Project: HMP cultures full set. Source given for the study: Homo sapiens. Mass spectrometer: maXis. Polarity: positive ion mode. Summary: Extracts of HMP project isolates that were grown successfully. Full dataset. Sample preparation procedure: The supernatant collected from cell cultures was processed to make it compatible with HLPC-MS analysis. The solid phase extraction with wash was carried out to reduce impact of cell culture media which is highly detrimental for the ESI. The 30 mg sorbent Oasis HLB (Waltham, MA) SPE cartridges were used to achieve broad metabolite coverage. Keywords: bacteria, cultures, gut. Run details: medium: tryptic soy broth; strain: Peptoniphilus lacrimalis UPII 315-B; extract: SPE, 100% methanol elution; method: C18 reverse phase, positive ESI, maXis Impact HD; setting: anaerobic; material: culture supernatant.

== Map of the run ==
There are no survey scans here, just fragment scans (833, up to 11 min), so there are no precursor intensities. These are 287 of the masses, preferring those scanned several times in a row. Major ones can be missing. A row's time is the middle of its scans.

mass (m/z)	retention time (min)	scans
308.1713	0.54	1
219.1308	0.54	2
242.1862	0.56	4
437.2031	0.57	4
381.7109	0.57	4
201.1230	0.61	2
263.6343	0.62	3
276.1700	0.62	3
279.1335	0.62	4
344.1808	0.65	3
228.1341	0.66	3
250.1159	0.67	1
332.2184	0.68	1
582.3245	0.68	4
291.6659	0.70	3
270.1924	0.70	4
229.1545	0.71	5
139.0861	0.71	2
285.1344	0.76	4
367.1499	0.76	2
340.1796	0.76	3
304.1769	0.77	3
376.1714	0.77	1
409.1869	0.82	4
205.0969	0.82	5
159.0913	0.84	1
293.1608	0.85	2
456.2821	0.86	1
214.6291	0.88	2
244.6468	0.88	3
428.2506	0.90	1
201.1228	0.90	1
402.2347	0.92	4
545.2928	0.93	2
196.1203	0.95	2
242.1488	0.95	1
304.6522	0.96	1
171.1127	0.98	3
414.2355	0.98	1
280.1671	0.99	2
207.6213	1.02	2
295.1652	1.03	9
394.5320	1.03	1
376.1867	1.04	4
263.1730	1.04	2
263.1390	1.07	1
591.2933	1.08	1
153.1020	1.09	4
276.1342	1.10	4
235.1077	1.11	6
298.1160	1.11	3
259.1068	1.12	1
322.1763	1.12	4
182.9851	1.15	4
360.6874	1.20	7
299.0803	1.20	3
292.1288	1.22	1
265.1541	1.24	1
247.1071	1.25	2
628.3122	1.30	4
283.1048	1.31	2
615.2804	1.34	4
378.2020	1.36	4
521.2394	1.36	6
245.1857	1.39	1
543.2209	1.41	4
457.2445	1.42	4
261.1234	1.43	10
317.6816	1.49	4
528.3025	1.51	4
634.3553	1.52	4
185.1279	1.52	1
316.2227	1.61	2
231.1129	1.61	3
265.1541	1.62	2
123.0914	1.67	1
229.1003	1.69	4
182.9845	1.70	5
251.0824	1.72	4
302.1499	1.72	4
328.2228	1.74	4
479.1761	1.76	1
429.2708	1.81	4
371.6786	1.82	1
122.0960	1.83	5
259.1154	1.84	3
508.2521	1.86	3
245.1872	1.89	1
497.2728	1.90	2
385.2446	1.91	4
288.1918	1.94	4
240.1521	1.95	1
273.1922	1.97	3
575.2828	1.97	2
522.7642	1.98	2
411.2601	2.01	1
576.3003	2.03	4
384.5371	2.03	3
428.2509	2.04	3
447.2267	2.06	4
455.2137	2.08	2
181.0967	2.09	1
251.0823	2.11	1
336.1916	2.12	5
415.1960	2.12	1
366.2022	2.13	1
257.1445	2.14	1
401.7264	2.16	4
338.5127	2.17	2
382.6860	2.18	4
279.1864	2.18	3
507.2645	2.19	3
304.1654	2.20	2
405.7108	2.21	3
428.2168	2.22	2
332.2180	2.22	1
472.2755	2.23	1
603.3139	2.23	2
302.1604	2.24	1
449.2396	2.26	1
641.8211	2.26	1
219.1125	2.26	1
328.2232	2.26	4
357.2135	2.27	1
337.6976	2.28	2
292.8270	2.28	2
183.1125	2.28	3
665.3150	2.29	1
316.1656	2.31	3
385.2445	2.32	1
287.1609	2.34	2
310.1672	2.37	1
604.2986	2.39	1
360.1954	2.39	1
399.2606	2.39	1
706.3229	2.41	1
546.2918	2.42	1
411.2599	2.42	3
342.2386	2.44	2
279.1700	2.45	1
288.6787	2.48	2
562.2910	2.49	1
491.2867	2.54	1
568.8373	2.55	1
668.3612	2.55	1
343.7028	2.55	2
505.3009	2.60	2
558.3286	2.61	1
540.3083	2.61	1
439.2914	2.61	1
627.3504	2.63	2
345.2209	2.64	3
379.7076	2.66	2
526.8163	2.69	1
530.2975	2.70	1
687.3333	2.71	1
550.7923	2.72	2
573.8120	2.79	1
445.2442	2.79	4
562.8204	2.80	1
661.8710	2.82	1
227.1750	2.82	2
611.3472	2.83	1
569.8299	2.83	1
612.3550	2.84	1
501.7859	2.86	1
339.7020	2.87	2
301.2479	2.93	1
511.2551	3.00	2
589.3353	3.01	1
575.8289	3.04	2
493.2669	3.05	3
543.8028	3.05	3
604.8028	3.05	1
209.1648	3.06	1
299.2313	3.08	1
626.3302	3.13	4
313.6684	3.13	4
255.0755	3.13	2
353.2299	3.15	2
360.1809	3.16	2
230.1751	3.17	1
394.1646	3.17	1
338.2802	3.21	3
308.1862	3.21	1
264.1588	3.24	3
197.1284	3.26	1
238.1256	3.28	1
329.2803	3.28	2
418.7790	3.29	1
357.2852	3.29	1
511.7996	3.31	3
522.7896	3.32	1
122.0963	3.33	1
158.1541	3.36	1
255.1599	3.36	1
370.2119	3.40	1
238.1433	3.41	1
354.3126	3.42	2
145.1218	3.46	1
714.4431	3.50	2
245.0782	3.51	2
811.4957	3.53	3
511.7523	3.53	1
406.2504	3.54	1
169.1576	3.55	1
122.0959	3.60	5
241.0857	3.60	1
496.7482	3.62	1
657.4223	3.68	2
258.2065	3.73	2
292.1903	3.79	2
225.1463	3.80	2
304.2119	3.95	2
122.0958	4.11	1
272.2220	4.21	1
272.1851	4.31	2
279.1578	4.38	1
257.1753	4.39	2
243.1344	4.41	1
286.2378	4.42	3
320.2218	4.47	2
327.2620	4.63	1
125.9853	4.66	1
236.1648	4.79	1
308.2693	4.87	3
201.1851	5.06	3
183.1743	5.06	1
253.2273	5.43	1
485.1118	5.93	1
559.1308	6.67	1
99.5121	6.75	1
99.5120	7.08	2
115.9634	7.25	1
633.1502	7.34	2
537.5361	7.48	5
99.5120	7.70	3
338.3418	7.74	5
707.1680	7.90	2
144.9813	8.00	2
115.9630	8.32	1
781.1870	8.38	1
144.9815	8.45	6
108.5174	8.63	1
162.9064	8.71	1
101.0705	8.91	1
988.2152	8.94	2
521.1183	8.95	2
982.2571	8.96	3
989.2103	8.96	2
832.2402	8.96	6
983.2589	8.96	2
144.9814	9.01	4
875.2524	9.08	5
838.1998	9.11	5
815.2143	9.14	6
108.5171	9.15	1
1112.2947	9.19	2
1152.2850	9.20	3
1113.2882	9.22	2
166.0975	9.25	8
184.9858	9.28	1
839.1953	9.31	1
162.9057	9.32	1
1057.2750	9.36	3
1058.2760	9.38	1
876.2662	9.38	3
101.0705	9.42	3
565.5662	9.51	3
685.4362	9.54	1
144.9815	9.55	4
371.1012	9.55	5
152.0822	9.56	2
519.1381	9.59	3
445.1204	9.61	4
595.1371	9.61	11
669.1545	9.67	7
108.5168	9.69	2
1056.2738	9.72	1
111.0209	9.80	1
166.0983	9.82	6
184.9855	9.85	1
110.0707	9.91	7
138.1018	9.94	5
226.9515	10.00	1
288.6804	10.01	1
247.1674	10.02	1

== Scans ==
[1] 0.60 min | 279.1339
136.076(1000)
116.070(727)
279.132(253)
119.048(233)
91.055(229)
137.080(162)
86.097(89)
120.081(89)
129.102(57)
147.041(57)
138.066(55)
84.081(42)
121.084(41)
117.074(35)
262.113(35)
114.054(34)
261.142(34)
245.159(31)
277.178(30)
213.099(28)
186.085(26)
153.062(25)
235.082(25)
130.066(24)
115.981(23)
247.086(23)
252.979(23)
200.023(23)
Formula C14H18N2O4, ion [M+H]+. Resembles tyrosyl-proline (NC(Cc1ccc(O)cc1)C(=O)N1CCCC1C(=O)O) but not peak for peak; possibly an isomer. (Carboxylic acids and derivatives).
Peaks: 279.132 C14H19N2O4+ precursor; 136.076 C8H10NO+; 120.081 C8H10N+; 119.048 C8H7O+; 116.070 C5H10NO2+; 114.054 C5H8NO2+; 91.055 C7H7+; 86.097 C5H12N+; 84.081 C5H10N+

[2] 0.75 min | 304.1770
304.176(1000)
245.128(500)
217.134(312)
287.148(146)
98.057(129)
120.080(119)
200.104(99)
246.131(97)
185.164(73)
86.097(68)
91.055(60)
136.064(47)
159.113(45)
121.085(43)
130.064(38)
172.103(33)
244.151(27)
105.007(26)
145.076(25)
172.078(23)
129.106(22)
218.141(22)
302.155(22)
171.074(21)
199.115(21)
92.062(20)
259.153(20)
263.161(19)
[M+H]+ of C15H21N5O2; probably N=C(N)NCCCC1NC(=O)C(Cc2ccccc2)NC1=O or a near isomer. Likely class: Carboxylic acids and derivatives.
Peaks: 304.176 C15H22N5O2+ precursor; 287.148 C15H19N4O2+; 245.128 C14H17N2O2+; 217.134 C13H17N2O+; 200.104 C11H12N4+•; 159.113 C7H15N2O2+; 145.076 C9H9N2+; 130.064 C9H8N+; 120.080 C8H10N+; 91.055 C7H7+; 86.097 C5H12N+

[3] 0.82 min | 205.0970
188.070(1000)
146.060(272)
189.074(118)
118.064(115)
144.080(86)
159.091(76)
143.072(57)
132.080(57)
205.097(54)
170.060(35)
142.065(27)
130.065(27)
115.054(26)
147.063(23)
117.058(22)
Neutral formula C11H12N2O2 ([M+H]+); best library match Tryptophan, SMILES c1(CC(N)C(=O)O)c[nH]c2ccccc12. The spectrum does not separate it from O=C(O)CNCc1c[nH]c2ccccc12. Compound class: Organoheterocyclic compounds > Indoles and derivatives.
Peaks: 205.097 C11H13N2O2+ precursor; 188.070 C11H10NO2+; 170.060 C11H8NO+; 159.091 C10H11N2+; 146.060 C9H8NO+; 144.080 C10H10N+; 142.065 C10H8N+; 132.080 C9H10N+; 130.065 C9H8N+; 118.064 C8H8N+; 115.054 C9H7+

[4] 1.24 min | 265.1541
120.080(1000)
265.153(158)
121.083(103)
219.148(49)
[M+H]+ of C14H20N2O3; probably Phenylalanylvaline, CC(C)C(NC(=O)C(N)Cc1ccccc1)C(=O)O or a near isomer. Likely class: Carboxylic acids and derivatives.
Peaks: 265.153 C14H21N2O3+ precursor; 219.148 C13H19N2O+; 120.080 C8H10N+

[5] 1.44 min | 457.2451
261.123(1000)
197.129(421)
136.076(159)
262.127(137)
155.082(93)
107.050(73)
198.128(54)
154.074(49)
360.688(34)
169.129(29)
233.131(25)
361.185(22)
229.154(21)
Tentatively Mabetailiamide, CC(C)C1NC(=O)C2CCCN2C(=O)C(Cc2ccc(O)cc2)NC(=O)C2CCCN2C1=O or a related isomer (C24H32N4O5, [M+H]+). Likely class: Carboxylic acids and derivatives.
Peaks: 261.123 C14H17N2O3+; 198.128 C14H16N+; 197.129 C10H17N2O2+; 155.082 C7H11N2O2+; 136.076 C8H10NO+; 107.050 C7H7O+

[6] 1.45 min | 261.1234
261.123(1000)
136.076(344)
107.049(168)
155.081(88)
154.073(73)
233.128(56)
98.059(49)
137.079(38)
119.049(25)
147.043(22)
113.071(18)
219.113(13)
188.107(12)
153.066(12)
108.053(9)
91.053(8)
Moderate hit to cyclo(tyrosyl-prolyl), O=C1C(Cc2ccc(O)cc2)N=C(O)C2CCCN12; C14H16N2O3 as [M+H]+. The formula is firmer than the structure.
Peaks: 261.123 C14H17N2O3+ precursor; 233.128 C13H17N2O2+; 188.107 C12H14NO+; 155.081 C7H11N2O2+; 154.073 C7H10N2O2+•; 153.066 C7H9N2O2+; 147.043 C9H7O2+; 136.076 C8H10NO+; 119.049 C8H7O+; 113.071 C5H9N2O+; 107.049 C7H7O+; 98.059 C5H8NO+; 91.053 C7H7+

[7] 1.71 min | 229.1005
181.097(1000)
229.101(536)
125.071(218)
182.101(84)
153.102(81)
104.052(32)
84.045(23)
Tentatively cyclo(methionylpropyl), CSCCC1NC(=O)C2CCCN2C1=O or a related isomer (C10H16N2O2S, [M+H]+).
Peaks: 229.101 C10H17N2O2S+ precursor; 181.097 C9H13N2O2+; 153.102 C8H13N2O+; 125.071 C6H9N2O+

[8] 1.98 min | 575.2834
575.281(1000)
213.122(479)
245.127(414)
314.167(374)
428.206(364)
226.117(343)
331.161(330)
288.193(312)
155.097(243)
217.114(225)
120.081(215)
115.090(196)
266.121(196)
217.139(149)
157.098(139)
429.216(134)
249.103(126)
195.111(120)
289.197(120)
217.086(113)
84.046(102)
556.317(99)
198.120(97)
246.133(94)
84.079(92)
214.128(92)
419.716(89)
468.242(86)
Tentatively NC(=O)CCC(NC(=O)C1CCCN1C(=O)C1CCCN1C(=O)C(N)Cc1ccccc1)C(=O)NC(CO)C(=O)O or a related isomer (C27H38N6O8, [M+H]+). Likely class: Polypeptides. This scan alone may not settle the call.
Peaks: 575.281 C27H39N6O8+ precursor; 468.242 C21H34N5O7+; 331.161 C13H23N4O6+; 314.167 C9H24N5O7+; 249.103 C16H13N2O+; 245.127 C14H17N2O2+; 217.139 C7H17N6O2+; 217.086 C13H13O3+; 214.128 C8H16N5O2+; 213.122 C10H17N2O3+; 120.081 C8H10N+

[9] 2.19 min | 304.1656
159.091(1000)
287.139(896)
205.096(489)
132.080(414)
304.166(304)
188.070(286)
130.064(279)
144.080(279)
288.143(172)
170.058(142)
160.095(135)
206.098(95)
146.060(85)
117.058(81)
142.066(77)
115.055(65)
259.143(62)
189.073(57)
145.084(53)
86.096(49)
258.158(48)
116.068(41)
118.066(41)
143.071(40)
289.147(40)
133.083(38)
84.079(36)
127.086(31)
Tentatively tryptophylvaline, CC(C)C(NC(=O)C(N)Cc1c[nH]c2ccccc12)C(=O)O or a related isomer (C16H21N3O3, [M+H]+). Likely class: Carboxylic acids and derivatives.
Peaks: 304.166 C16H22N3O3+ precursor; 287.139 C16H19N2O3+; 259.143 C15H19N2O2+; 258.158 C15H20N3O+; 205.096 C11H13N2O2+; 188.070 C11H10NO2+; 170.058 C11H8NO+; 159.091 C10H11N2+; 146.060 C9H8NO+; 144.080 C10H10N+; 142.066 C10H8N+; 132.080 C9H10N+; 130.064 C9H8N+; 118.066 C8H8N+; 86.096 C5H12N+

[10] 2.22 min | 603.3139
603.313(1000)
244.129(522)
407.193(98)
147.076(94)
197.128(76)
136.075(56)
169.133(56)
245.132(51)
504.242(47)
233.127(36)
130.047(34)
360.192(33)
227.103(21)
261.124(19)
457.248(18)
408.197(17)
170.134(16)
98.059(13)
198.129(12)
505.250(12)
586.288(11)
[M+H]+ of C29H42N6O8; probably CC(C)C(N)C(=O)N1CCCC1C(=O)NC(Cc1ccc(O)cc1)C(=O)N1CCCC1C(=O)NC(CCC(N)=O)C(=O)O or a near isomer.
Peaks: 603.313 C29H43N6O8+ precursor; 504.242 C24H34N5O7+; 244.129 C10H18N3O4+; 233.127 C13H17N2O2+; 197.128 C10H17N2O2+; 169.133 C9H17N2O+; 147.076 C5H11N2O3+; 136.075 C8H10NO+

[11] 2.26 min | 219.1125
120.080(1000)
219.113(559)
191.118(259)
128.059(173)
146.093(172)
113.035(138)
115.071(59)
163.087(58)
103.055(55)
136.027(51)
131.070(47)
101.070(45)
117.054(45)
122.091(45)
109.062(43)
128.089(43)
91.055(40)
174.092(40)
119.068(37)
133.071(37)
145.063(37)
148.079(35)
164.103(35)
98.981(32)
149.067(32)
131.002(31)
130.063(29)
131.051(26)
Tentatively Cyclo(L-Phe-Ala), CC1NC(=O)C(Cc2ccccc2)NC1=O or a related isomer (C12H14N2O2, [M+H]+). Likely class: Carboxylic acids and derivatives.
Peaks: 219.113 C12H15N2O2+ precursor; 191.118 C11H15N2O+; 174.092 C11H12NO+; 163.087 C9H11N2O+; 120.080 C8H10N+; 113.035 C4H5N2O2+; 101.070 C4H9N2O+; 91.055 C7H7+

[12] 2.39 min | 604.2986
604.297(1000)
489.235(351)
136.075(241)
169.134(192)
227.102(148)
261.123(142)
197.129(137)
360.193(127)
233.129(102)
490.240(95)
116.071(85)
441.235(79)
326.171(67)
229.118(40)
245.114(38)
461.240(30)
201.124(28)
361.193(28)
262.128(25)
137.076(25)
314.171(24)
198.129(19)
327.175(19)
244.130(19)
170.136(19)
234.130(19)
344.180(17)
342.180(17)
[M+H]+ of C29H41N5O9; probably beta-casochemotide-1, CC(C)C(NC(=O)C1CCCN1C(=O)C(N)Cc1ccc(O)cc1)C(=O)NC(CCC(=O)O)C(=O)N1CCCC1C(=O)O or a near isomer. Likely class: Polypeptides.
Peaks: 604.297 C29H42N5O9+ precursor; 489.235 C24H33N4O7+; 344.180 C15H26N3O6+; 342.180 C19H24N3O3+; 326.171 C15H24N3O5+; 314.171 C14H24N3O5+; 261.123 C14H17N2O3+; 245.114 C10H17N2O5+; 233.129 C13H17N2O2+; 229.118 C10H17N2O4+; 227.102 C10H15N2O4+; 201.124 C9H17N2O3+; 197.129 C10H17N2O2+; 169.134 C9H17N2O+; 136.075 C8H10NO+; 116.071 C5H10NO2+

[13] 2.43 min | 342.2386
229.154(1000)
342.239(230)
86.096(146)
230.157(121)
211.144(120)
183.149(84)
Neutral formula C17H31N3O4 ([M+H]+); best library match diprotin A, SMILES CCC(C)C(N)C(=O)N1CCCC1C(=O)NC(C(=O)O)C(C)CC. Isomers are not excluded. Belongs to Organic acids and derivatives / Carboxylic acids and derivatives.
Peaks: 342.239 C17H32N3O4+ precursor; 229.154 C11H21N2O3+; 211.144 C11H19N2O2+; 183.149 C10H19N2O+; 86.096 C5H12N+

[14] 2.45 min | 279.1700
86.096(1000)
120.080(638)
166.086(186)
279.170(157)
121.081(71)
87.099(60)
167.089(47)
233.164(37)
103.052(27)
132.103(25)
Tentatively H-Leu-Phe-OH, CC(C)CC(N)C(=O)NC(Cc1ccccc1)C(=O)O or a related isomer (C15H22N2O3, [M+H]+). Likely class: Carboxylic acids and derivatives.
Peaks: 279.170 C15H23N2O3+ precursor; 166.086 C9H12NO2+; 120.080 C8H10N+; 86.096 C5H12N+

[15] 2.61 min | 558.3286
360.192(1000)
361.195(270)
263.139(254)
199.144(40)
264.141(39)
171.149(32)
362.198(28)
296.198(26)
[M+H]+ of C29H43N5O6; probably CC(C)C(N)C(=O)NC(C(=O)N1CCCC1C(=O)N1CCCC1C(=O)NC(Cc1ccccc1)C(=O)O)C(C)C or a near isomer. Likely class: Polypeptides.
Peaks: 360.192 C19H26N3O4+; 263.139 C14H19N2O3+

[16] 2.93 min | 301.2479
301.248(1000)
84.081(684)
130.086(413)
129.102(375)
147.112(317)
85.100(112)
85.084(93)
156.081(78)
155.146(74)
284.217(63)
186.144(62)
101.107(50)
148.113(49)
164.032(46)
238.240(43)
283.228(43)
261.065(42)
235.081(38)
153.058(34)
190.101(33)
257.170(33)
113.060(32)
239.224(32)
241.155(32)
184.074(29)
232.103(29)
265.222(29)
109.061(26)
[M+H]+ of C16H32N2O3; best candidate, uncertain: Lys-C10:0, CCCCCCCCCC(=O)NC(CCCCN)C(=O)O. Likely class: Carboxylic acids and derivatives.
Possible structures for C16H32N2O3 [M+H]+ (probability): Lys-C10:0, CCCCCCCCCC(=O)NC(CCCCN)C(=O)O (62%); not listed (38%)
Peaks: 301.248 C16H33N2O3+ precursor; 147.112 C6H15N2O2+; 130.086 C6H12NO2+; 129.102 C6H13N2O+; 113.060 C6H9O2+; 101.107 C5H13N2+; 84.081 C5H10N+

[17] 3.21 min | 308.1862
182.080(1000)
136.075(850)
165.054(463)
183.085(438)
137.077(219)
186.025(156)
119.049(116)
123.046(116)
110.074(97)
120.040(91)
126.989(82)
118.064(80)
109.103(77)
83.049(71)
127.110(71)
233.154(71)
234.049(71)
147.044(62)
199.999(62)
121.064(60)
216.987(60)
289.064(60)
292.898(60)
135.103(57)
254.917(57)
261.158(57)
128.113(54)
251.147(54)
Formula C17H25NO4, ion [M+H]+. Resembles Tyr-C8:0 (CCCCCCCC(=O)NC(Cc1ccc(O)cc1)C(=O)O) but not peak for peak; possibly an isomer.
Peaks: 182.080 C9H12NO3+; 165.054 C9H9O3+; 147.044 C9H7O2+; 136.075 C8H10NO+; 119.049 C8H7O+; 118.064 C8H8N+

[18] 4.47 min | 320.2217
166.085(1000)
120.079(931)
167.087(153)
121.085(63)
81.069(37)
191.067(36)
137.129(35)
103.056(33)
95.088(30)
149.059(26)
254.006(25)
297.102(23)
[M+H]+, C19H29NO3, CCCCCCCCCC(=O)NC(Cc1ccccc1)C(=O)O, Phe-C10:0 [level 2].
Peaks: 166.085 C9H12NO2+ from *NC(Cc1ccccc1)C(=O)O; 149.059 C9H9O2+ from *C(Cc1ccccc1)C(=O)O; 120.079 C8H10N+ phenylalanine immonium; 81.069 C6H9+

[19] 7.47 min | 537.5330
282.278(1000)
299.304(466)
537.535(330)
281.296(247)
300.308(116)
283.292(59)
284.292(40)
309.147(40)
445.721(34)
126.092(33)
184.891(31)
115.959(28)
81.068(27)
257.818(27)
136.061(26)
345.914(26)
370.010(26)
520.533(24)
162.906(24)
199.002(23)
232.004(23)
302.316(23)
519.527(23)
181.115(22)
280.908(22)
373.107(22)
[M+H]+ of C34H68N2O2; probably N-[2-(hexadecanoylamino)ethyl]hexadecanamide, CCCCCCCCCCCCCCCC(=O)NCCNC(=O)CCCCCCCCCCCCCCC or a near isomer. Likely class: Fatty Acyls.
Peaks: 537.535 C34H69N2O2+ precursor; 299.304 C18H39N2O+; 282.278 C18H36NO+; 281.296 C18H37N2+

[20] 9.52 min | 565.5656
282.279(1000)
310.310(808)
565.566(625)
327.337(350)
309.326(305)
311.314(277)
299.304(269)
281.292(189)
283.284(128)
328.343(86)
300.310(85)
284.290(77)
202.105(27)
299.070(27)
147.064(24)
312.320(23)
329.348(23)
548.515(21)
[M+H]+ of C36H72N2O2; probably N-[2-(hexadecanoylamino)ethyl]octadecanamide, CCCCCCCCCCCCCCCCCC(=O)NCCNC(=O)CCCCCCCCCCCCCCC or a near isomer.
Peaks: 565.566 C36H73N2O2+ precursor; 327.337 C20H43N2O+; 310.310 C20H40NO+; 309.326 C20H41N2+; 299.304 C18H39N2O+; 282.279 C18H36NO+

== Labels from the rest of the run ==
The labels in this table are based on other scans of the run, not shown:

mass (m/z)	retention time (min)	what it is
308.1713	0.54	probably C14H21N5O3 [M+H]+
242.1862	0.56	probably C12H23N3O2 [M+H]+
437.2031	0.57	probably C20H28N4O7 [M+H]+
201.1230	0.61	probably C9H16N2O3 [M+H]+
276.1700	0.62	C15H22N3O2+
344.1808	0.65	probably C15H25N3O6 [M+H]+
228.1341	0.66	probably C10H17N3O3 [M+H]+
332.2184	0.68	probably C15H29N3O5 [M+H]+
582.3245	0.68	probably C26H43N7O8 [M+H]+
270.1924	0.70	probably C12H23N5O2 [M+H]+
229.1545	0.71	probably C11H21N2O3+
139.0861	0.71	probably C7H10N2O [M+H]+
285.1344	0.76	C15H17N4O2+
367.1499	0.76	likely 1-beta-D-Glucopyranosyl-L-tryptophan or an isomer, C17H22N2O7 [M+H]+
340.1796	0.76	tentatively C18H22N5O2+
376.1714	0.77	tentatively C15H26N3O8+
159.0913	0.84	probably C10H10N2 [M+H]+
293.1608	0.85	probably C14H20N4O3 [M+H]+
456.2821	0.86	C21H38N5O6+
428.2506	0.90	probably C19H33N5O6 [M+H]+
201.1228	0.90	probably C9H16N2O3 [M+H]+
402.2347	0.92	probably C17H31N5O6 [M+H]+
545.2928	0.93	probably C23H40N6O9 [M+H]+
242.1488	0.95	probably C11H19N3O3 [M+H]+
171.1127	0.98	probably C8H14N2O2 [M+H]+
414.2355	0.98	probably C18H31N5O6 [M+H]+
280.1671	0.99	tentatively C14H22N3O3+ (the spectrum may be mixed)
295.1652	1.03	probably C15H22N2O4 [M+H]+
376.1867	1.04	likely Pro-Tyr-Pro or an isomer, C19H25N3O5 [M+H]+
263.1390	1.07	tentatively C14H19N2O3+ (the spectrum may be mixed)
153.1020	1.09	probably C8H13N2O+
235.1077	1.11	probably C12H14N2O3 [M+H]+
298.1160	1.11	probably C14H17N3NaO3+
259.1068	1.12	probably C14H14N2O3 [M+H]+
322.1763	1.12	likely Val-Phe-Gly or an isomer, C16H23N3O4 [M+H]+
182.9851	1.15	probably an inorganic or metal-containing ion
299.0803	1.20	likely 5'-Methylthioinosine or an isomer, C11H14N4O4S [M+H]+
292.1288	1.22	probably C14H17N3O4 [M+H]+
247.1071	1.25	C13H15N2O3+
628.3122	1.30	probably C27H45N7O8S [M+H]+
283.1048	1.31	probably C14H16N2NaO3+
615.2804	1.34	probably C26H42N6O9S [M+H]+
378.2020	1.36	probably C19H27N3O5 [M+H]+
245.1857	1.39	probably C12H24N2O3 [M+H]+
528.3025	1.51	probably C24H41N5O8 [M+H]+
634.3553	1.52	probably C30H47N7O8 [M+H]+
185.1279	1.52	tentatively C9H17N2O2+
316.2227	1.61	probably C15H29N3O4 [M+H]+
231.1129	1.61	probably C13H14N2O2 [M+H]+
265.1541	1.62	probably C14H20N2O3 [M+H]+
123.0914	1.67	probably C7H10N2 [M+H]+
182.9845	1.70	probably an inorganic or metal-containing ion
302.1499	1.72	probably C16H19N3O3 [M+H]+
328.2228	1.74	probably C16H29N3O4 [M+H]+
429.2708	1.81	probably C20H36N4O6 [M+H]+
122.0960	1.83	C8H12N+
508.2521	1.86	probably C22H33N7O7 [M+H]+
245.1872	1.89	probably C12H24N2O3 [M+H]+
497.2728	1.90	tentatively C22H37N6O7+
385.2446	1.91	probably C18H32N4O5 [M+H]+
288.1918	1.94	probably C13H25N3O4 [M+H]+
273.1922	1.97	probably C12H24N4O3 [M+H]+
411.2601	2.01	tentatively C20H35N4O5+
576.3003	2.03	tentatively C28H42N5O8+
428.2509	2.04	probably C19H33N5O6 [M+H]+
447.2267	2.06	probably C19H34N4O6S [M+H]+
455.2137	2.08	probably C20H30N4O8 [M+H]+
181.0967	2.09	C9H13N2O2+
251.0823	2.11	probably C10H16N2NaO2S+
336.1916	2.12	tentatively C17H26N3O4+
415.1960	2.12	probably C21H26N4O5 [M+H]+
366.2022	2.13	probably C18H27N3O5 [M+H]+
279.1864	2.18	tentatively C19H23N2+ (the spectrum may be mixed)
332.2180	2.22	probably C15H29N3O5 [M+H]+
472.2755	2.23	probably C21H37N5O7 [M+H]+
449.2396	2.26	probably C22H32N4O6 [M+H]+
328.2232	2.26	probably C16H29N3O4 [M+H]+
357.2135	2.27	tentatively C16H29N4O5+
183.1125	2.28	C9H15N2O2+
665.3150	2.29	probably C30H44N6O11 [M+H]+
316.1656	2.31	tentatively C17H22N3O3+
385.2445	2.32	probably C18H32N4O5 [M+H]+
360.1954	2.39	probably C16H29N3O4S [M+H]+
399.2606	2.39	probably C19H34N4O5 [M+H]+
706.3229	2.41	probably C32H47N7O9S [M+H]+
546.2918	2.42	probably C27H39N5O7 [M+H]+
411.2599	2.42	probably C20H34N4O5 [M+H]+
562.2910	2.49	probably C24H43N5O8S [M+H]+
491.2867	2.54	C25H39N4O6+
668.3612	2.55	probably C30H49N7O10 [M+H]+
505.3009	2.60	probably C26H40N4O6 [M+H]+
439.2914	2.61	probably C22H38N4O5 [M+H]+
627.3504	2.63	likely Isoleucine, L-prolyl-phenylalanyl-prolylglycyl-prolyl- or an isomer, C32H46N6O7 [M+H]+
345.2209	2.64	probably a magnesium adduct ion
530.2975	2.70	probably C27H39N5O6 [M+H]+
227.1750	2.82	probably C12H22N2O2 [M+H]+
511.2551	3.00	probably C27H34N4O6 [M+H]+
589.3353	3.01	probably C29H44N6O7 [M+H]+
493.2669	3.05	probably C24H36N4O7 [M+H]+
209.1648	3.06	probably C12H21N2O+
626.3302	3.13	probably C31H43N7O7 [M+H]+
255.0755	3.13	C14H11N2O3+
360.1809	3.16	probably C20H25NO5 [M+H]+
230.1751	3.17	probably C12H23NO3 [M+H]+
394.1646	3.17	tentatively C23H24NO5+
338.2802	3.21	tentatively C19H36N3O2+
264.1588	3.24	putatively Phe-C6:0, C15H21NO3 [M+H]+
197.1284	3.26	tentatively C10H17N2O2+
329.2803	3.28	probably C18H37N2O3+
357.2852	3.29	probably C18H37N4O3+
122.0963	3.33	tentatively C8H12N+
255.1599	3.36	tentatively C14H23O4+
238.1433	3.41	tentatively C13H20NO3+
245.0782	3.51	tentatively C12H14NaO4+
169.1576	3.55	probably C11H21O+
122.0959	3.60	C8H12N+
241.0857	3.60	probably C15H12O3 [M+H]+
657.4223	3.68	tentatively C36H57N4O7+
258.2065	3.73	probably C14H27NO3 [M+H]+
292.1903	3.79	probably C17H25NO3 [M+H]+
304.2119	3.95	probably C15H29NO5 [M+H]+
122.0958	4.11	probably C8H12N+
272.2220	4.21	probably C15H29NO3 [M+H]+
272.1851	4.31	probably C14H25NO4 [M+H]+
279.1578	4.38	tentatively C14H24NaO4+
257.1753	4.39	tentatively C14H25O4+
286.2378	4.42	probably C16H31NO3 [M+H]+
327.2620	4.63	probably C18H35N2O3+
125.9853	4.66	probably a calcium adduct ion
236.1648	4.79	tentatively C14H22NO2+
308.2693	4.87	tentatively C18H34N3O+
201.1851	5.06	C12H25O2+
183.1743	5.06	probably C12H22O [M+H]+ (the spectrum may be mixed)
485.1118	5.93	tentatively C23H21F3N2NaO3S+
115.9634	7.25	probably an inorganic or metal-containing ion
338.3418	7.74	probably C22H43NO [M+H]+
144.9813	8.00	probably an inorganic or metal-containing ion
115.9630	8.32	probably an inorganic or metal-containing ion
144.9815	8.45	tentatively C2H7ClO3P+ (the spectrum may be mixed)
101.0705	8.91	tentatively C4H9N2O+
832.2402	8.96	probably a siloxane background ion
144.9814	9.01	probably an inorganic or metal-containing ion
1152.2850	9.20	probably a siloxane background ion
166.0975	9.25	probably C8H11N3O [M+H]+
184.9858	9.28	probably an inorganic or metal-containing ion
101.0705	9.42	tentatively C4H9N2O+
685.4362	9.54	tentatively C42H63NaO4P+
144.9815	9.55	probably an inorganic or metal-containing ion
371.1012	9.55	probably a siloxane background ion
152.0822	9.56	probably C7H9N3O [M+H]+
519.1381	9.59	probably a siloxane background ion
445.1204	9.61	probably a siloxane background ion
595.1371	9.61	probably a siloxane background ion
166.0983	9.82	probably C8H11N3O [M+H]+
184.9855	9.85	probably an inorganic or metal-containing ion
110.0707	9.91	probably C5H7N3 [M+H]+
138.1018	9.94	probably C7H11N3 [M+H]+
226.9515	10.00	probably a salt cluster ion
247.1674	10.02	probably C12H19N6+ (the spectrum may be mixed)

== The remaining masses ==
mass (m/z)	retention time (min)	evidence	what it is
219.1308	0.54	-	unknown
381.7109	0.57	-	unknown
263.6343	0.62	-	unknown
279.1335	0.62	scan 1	tentatively tyrosyl-proline or an isomer, C14H18N2O4 [M+H]+
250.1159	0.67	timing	probably [M+Na]+ of the molecule that gives 228.1341 (C10H17N3O3)
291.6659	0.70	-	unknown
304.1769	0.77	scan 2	likely N=C(N)NCCCC1NC(=O)C(Cc2ccccc2)NC1=O or an isomer, C15H21N5O2 [M+H]+
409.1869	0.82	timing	probably [2M+H]+ of the molecule that gives 205.0969 (putatively Tryptophan or an isomer)
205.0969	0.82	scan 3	putatively Tryptophan or an isomer, C11H12N2O2 [M+H]+
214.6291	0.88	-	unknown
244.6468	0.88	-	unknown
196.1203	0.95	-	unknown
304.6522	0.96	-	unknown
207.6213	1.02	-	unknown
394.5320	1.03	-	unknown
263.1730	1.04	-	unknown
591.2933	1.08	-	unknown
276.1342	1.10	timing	probably [M+NH4]+ of the molecule that gives 259.1068 (C14H14N2O3)
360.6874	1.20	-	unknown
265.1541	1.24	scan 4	likely Phenylalanylvaline or an isomer, C14H20N2O3 [M+H]+
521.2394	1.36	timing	probably [2M+H]+ of the molecule that gives 261.1234 (tentatively cyclo(tyrosyl-prolyl) or an isomer)
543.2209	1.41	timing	probably [2M+Na]+ of the molecule that gives 261.1234 (tentatively cyclo(tyrosyl-prolyl) or an isomer)
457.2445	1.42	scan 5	tentatively Mabetailiamide or an isomer, C24H32N4O5 [M+H]+
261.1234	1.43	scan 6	tentatively cyclo(tyrosyl-prolyl) or an isomer, C14H16N2O3 [M+H]+
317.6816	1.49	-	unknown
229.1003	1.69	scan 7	tentatively cyclo(methionylpropyl) or an isomer, C10H16N2O2S [M+H]+
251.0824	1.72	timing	probably [M+Na]+ of the molecule that gives 229.1003 (tentatively cyclo(methionylpropyl) or an isomer)
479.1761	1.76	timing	probably [2M+Na]+ of the molecule that gives 229.1003 (tentatively cyclo(methionylpropyl) or an isomer)
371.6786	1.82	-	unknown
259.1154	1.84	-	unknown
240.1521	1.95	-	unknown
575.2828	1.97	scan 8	tentatively NC(=O)CCC(NC(=O)C1CCCN1C(=O)C1CCCN1C(=O)C(N)Cc1ccccc1)C(=O)NC(CO)C(=O)O or an isomer, C27H38N6O8 [M+H]+
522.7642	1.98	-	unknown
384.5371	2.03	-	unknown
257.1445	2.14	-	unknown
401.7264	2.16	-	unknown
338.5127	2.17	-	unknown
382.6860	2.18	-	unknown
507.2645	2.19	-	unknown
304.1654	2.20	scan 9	tentatively tryptophylvaline or an isomer, C16H21N3O3 [M+H]+
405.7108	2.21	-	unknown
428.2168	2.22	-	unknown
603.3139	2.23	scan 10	likely CC(C)C(N)C(=O)N1CCCC1C(=O)NC(Cc1ccc(O)cc1)C(=O)N1CCCC1C(=O)NC(CCC(N)=O)C(=O)O or an isomer, C29H42N6O8 [M+H]+
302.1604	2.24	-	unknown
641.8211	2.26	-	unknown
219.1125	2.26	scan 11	tentatively Cyclo(L-Phe-Ala) or an isomer, C12H14N2O2 [M+H]+
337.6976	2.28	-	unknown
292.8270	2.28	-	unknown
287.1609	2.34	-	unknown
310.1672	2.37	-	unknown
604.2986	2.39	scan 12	likely beta-casochemotide-1 or an isomer, C29H41N5O9 [M+H]+
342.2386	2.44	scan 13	putatively diprotin A or an isomer, C17H31N3O4 [M+H]+
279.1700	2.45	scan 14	tentatively H-Leu-Phe-OH or an isomer, C15H22N2O3 [M+H]+
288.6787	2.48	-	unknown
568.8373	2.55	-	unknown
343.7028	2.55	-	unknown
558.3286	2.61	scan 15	likely CC(C)C(N)C(=O)NC(C(=O)N1CCCC1C(=O)N1CCCC1C(=O)NC(Cc1ccccc1)C(=O)O)C(C)C or an isomer, C29H43N5O6 [M+H]+
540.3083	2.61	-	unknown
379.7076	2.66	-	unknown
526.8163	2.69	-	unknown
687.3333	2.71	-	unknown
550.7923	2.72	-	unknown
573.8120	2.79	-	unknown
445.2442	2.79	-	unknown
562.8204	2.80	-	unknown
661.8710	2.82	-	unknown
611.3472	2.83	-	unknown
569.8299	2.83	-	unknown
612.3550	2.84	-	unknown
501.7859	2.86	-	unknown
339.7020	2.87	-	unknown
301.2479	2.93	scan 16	tentatively Lys-C10:0, C16H32N2O3 [M+H]+
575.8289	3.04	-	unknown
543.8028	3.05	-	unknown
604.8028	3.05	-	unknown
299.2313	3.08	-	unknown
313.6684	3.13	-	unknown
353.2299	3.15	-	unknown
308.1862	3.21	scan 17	tentatively Tyr-C8:0 or an isomer, C17H25NO4 [M+H]+
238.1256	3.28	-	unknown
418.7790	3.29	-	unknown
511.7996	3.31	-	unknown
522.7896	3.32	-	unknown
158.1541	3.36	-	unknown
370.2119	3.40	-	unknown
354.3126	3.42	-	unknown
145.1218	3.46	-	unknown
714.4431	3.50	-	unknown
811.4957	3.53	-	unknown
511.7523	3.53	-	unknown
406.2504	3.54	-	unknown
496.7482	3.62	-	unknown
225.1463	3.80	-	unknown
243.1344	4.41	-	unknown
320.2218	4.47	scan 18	putatively Phe-C10:0, C19H29NO3 [M+H]+
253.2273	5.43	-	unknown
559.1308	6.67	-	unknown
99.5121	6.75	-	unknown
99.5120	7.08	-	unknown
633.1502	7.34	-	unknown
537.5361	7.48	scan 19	likely N-[2-(hexadecanoylamino)ethyl]hexadecanamide or an isomer, C34H68N2O2 [M+H]+, usually a lab contaminant
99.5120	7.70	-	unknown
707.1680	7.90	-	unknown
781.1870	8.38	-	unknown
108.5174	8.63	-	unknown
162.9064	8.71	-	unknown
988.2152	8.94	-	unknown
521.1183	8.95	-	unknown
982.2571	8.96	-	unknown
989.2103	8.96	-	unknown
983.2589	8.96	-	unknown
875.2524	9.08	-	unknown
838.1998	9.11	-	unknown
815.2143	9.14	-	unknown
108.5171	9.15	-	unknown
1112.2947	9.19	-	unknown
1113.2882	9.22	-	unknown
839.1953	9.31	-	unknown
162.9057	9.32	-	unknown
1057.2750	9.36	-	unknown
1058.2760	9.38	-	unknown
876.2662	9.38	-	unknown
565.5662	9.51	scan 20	likely N-[2-(hexadecanoylamino)ethyl]octadecanamide or an isomer, C36H72N2O2 [M+H]+, usually a lab contaminant
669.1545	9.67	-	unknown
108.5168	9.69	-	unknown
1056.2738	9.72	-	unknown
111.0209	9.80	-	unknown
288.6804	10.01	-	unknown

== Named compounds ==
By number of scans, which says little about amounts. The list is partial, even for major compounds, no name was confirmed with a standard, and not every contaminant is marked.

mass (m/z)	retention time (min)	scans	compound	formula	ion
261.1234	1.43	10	tentatively cyclo(tyrosyl-prolyl) or an isomer	C14H16N2O3	[M+H]+
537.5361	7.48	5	likely N-[2-(hexadecanoylamino)ethyl]hexadecanamide or an isomer, usually a lab contaminant	C34H68N2O2	[M+H]+
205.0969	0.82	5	putatively Tryptophan or an isomer	C11H12N2O2	[M+H]+
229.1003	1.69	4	tentatively cyclo(methionylpropyl) or an isomer	C10H16N2O2S	[M+H]+
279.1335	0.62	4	tentatively tyrosyl-proline or an isomer	C14H18N2O4	[M+H]+
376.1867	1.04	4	likely Pro-Tyr-Pro or an isomer	C19H25N3O5	[M+H]+
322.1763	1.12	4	likely Val-Phe-Gly or an isomer	C16H23N3O4	[M+H]+
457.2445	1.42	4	tentatively Mabetailiamide or an isomer	C24H32N4O5	[M+H]+
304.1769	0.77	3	likely N=C(N)NCCCC1NC(=O)C(Cc2ccccc2)NC1=O or an isomer	C15H21N5O2	[M+H]+
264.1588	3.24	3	putatively Phe-C6:0	C15H21NO3	[M+H]+
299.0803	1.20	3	likely 5'-Methylthioinosine or an isomer	C11H14N4O4S	[M+H]+
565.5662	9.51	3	likely N-[2-(hexadecanoylamino)ethyl]octadecanamide or an isomer, usually a lab contaminant	C36H72N2O2	[M+H]+
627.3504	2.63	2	likely Isoleucine, L-prolyl-phenylalanyl-prolylglycyl-prolyl- or an isomer	C32H46N6O7	[M+H]+
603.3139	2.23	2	likely CC(C)C(N)C(=O)N1CCCC1C(=O)NC(Cc1ccc(O)cc1)C(=O)N1CCCC1C(=O)NC(CCC(N)=O)C(=O)O or an isomer	C29H42N6O8	[M+H]+
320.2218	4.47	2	putatively Phe-C10:0	C19H29NO3	[M+H]+
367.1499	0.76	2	likely 1-beta-D-Glucopyranosyl-L-tryptophan or an isomer	C17H22N2O7	[M+H]+
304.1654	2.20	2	tentatively tryptophylvaline or an isomer	C16H21N3O3	[M+H]+
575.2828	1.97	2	tentatively NC(=O)CCC(NC(=O)C1CCCN1C(=O)C1CCCN1C(=O)C(N)Cc1ccccc1)C(=O)NC(CO)C(=O)O or an isomer	C27H38N6O8	[M+H]+
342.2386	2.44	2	putatively diprotin A or an isomer	C17H31N3O4	[M+H]+
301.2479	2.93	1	tentatively Lys-C10:0	C16H32N2O3	[M+H]+
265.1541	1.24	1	likely Phenylalanylvaline or an isomer	C14H20N2O3	[M+H]+
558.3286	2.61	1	likely CC(C)C(N)C(=O)NC(C(=O)N1CCCC1C(=O)N1CCCC1C(=O)NC(Cc1ccccc1)C(=O)O)C(C)C or an isomer	C29H43N5O6	[M+H]+
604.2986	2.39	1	likely beta-casochemotide-1 or an isomer	C29H41N5O9	[M+H]+
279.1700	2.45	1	tentatively H-Leu-Phe-OH or an isomer	C15H22N2O3	[M+H]+
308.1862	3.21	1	tentatively Tyr-C8:0 or an isomer	C17H25NO4	[M+H]+
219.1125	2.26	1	tentatively Cyclo(L-Phe-Ala) or an isomer	C12H14N2O2	[M+H]+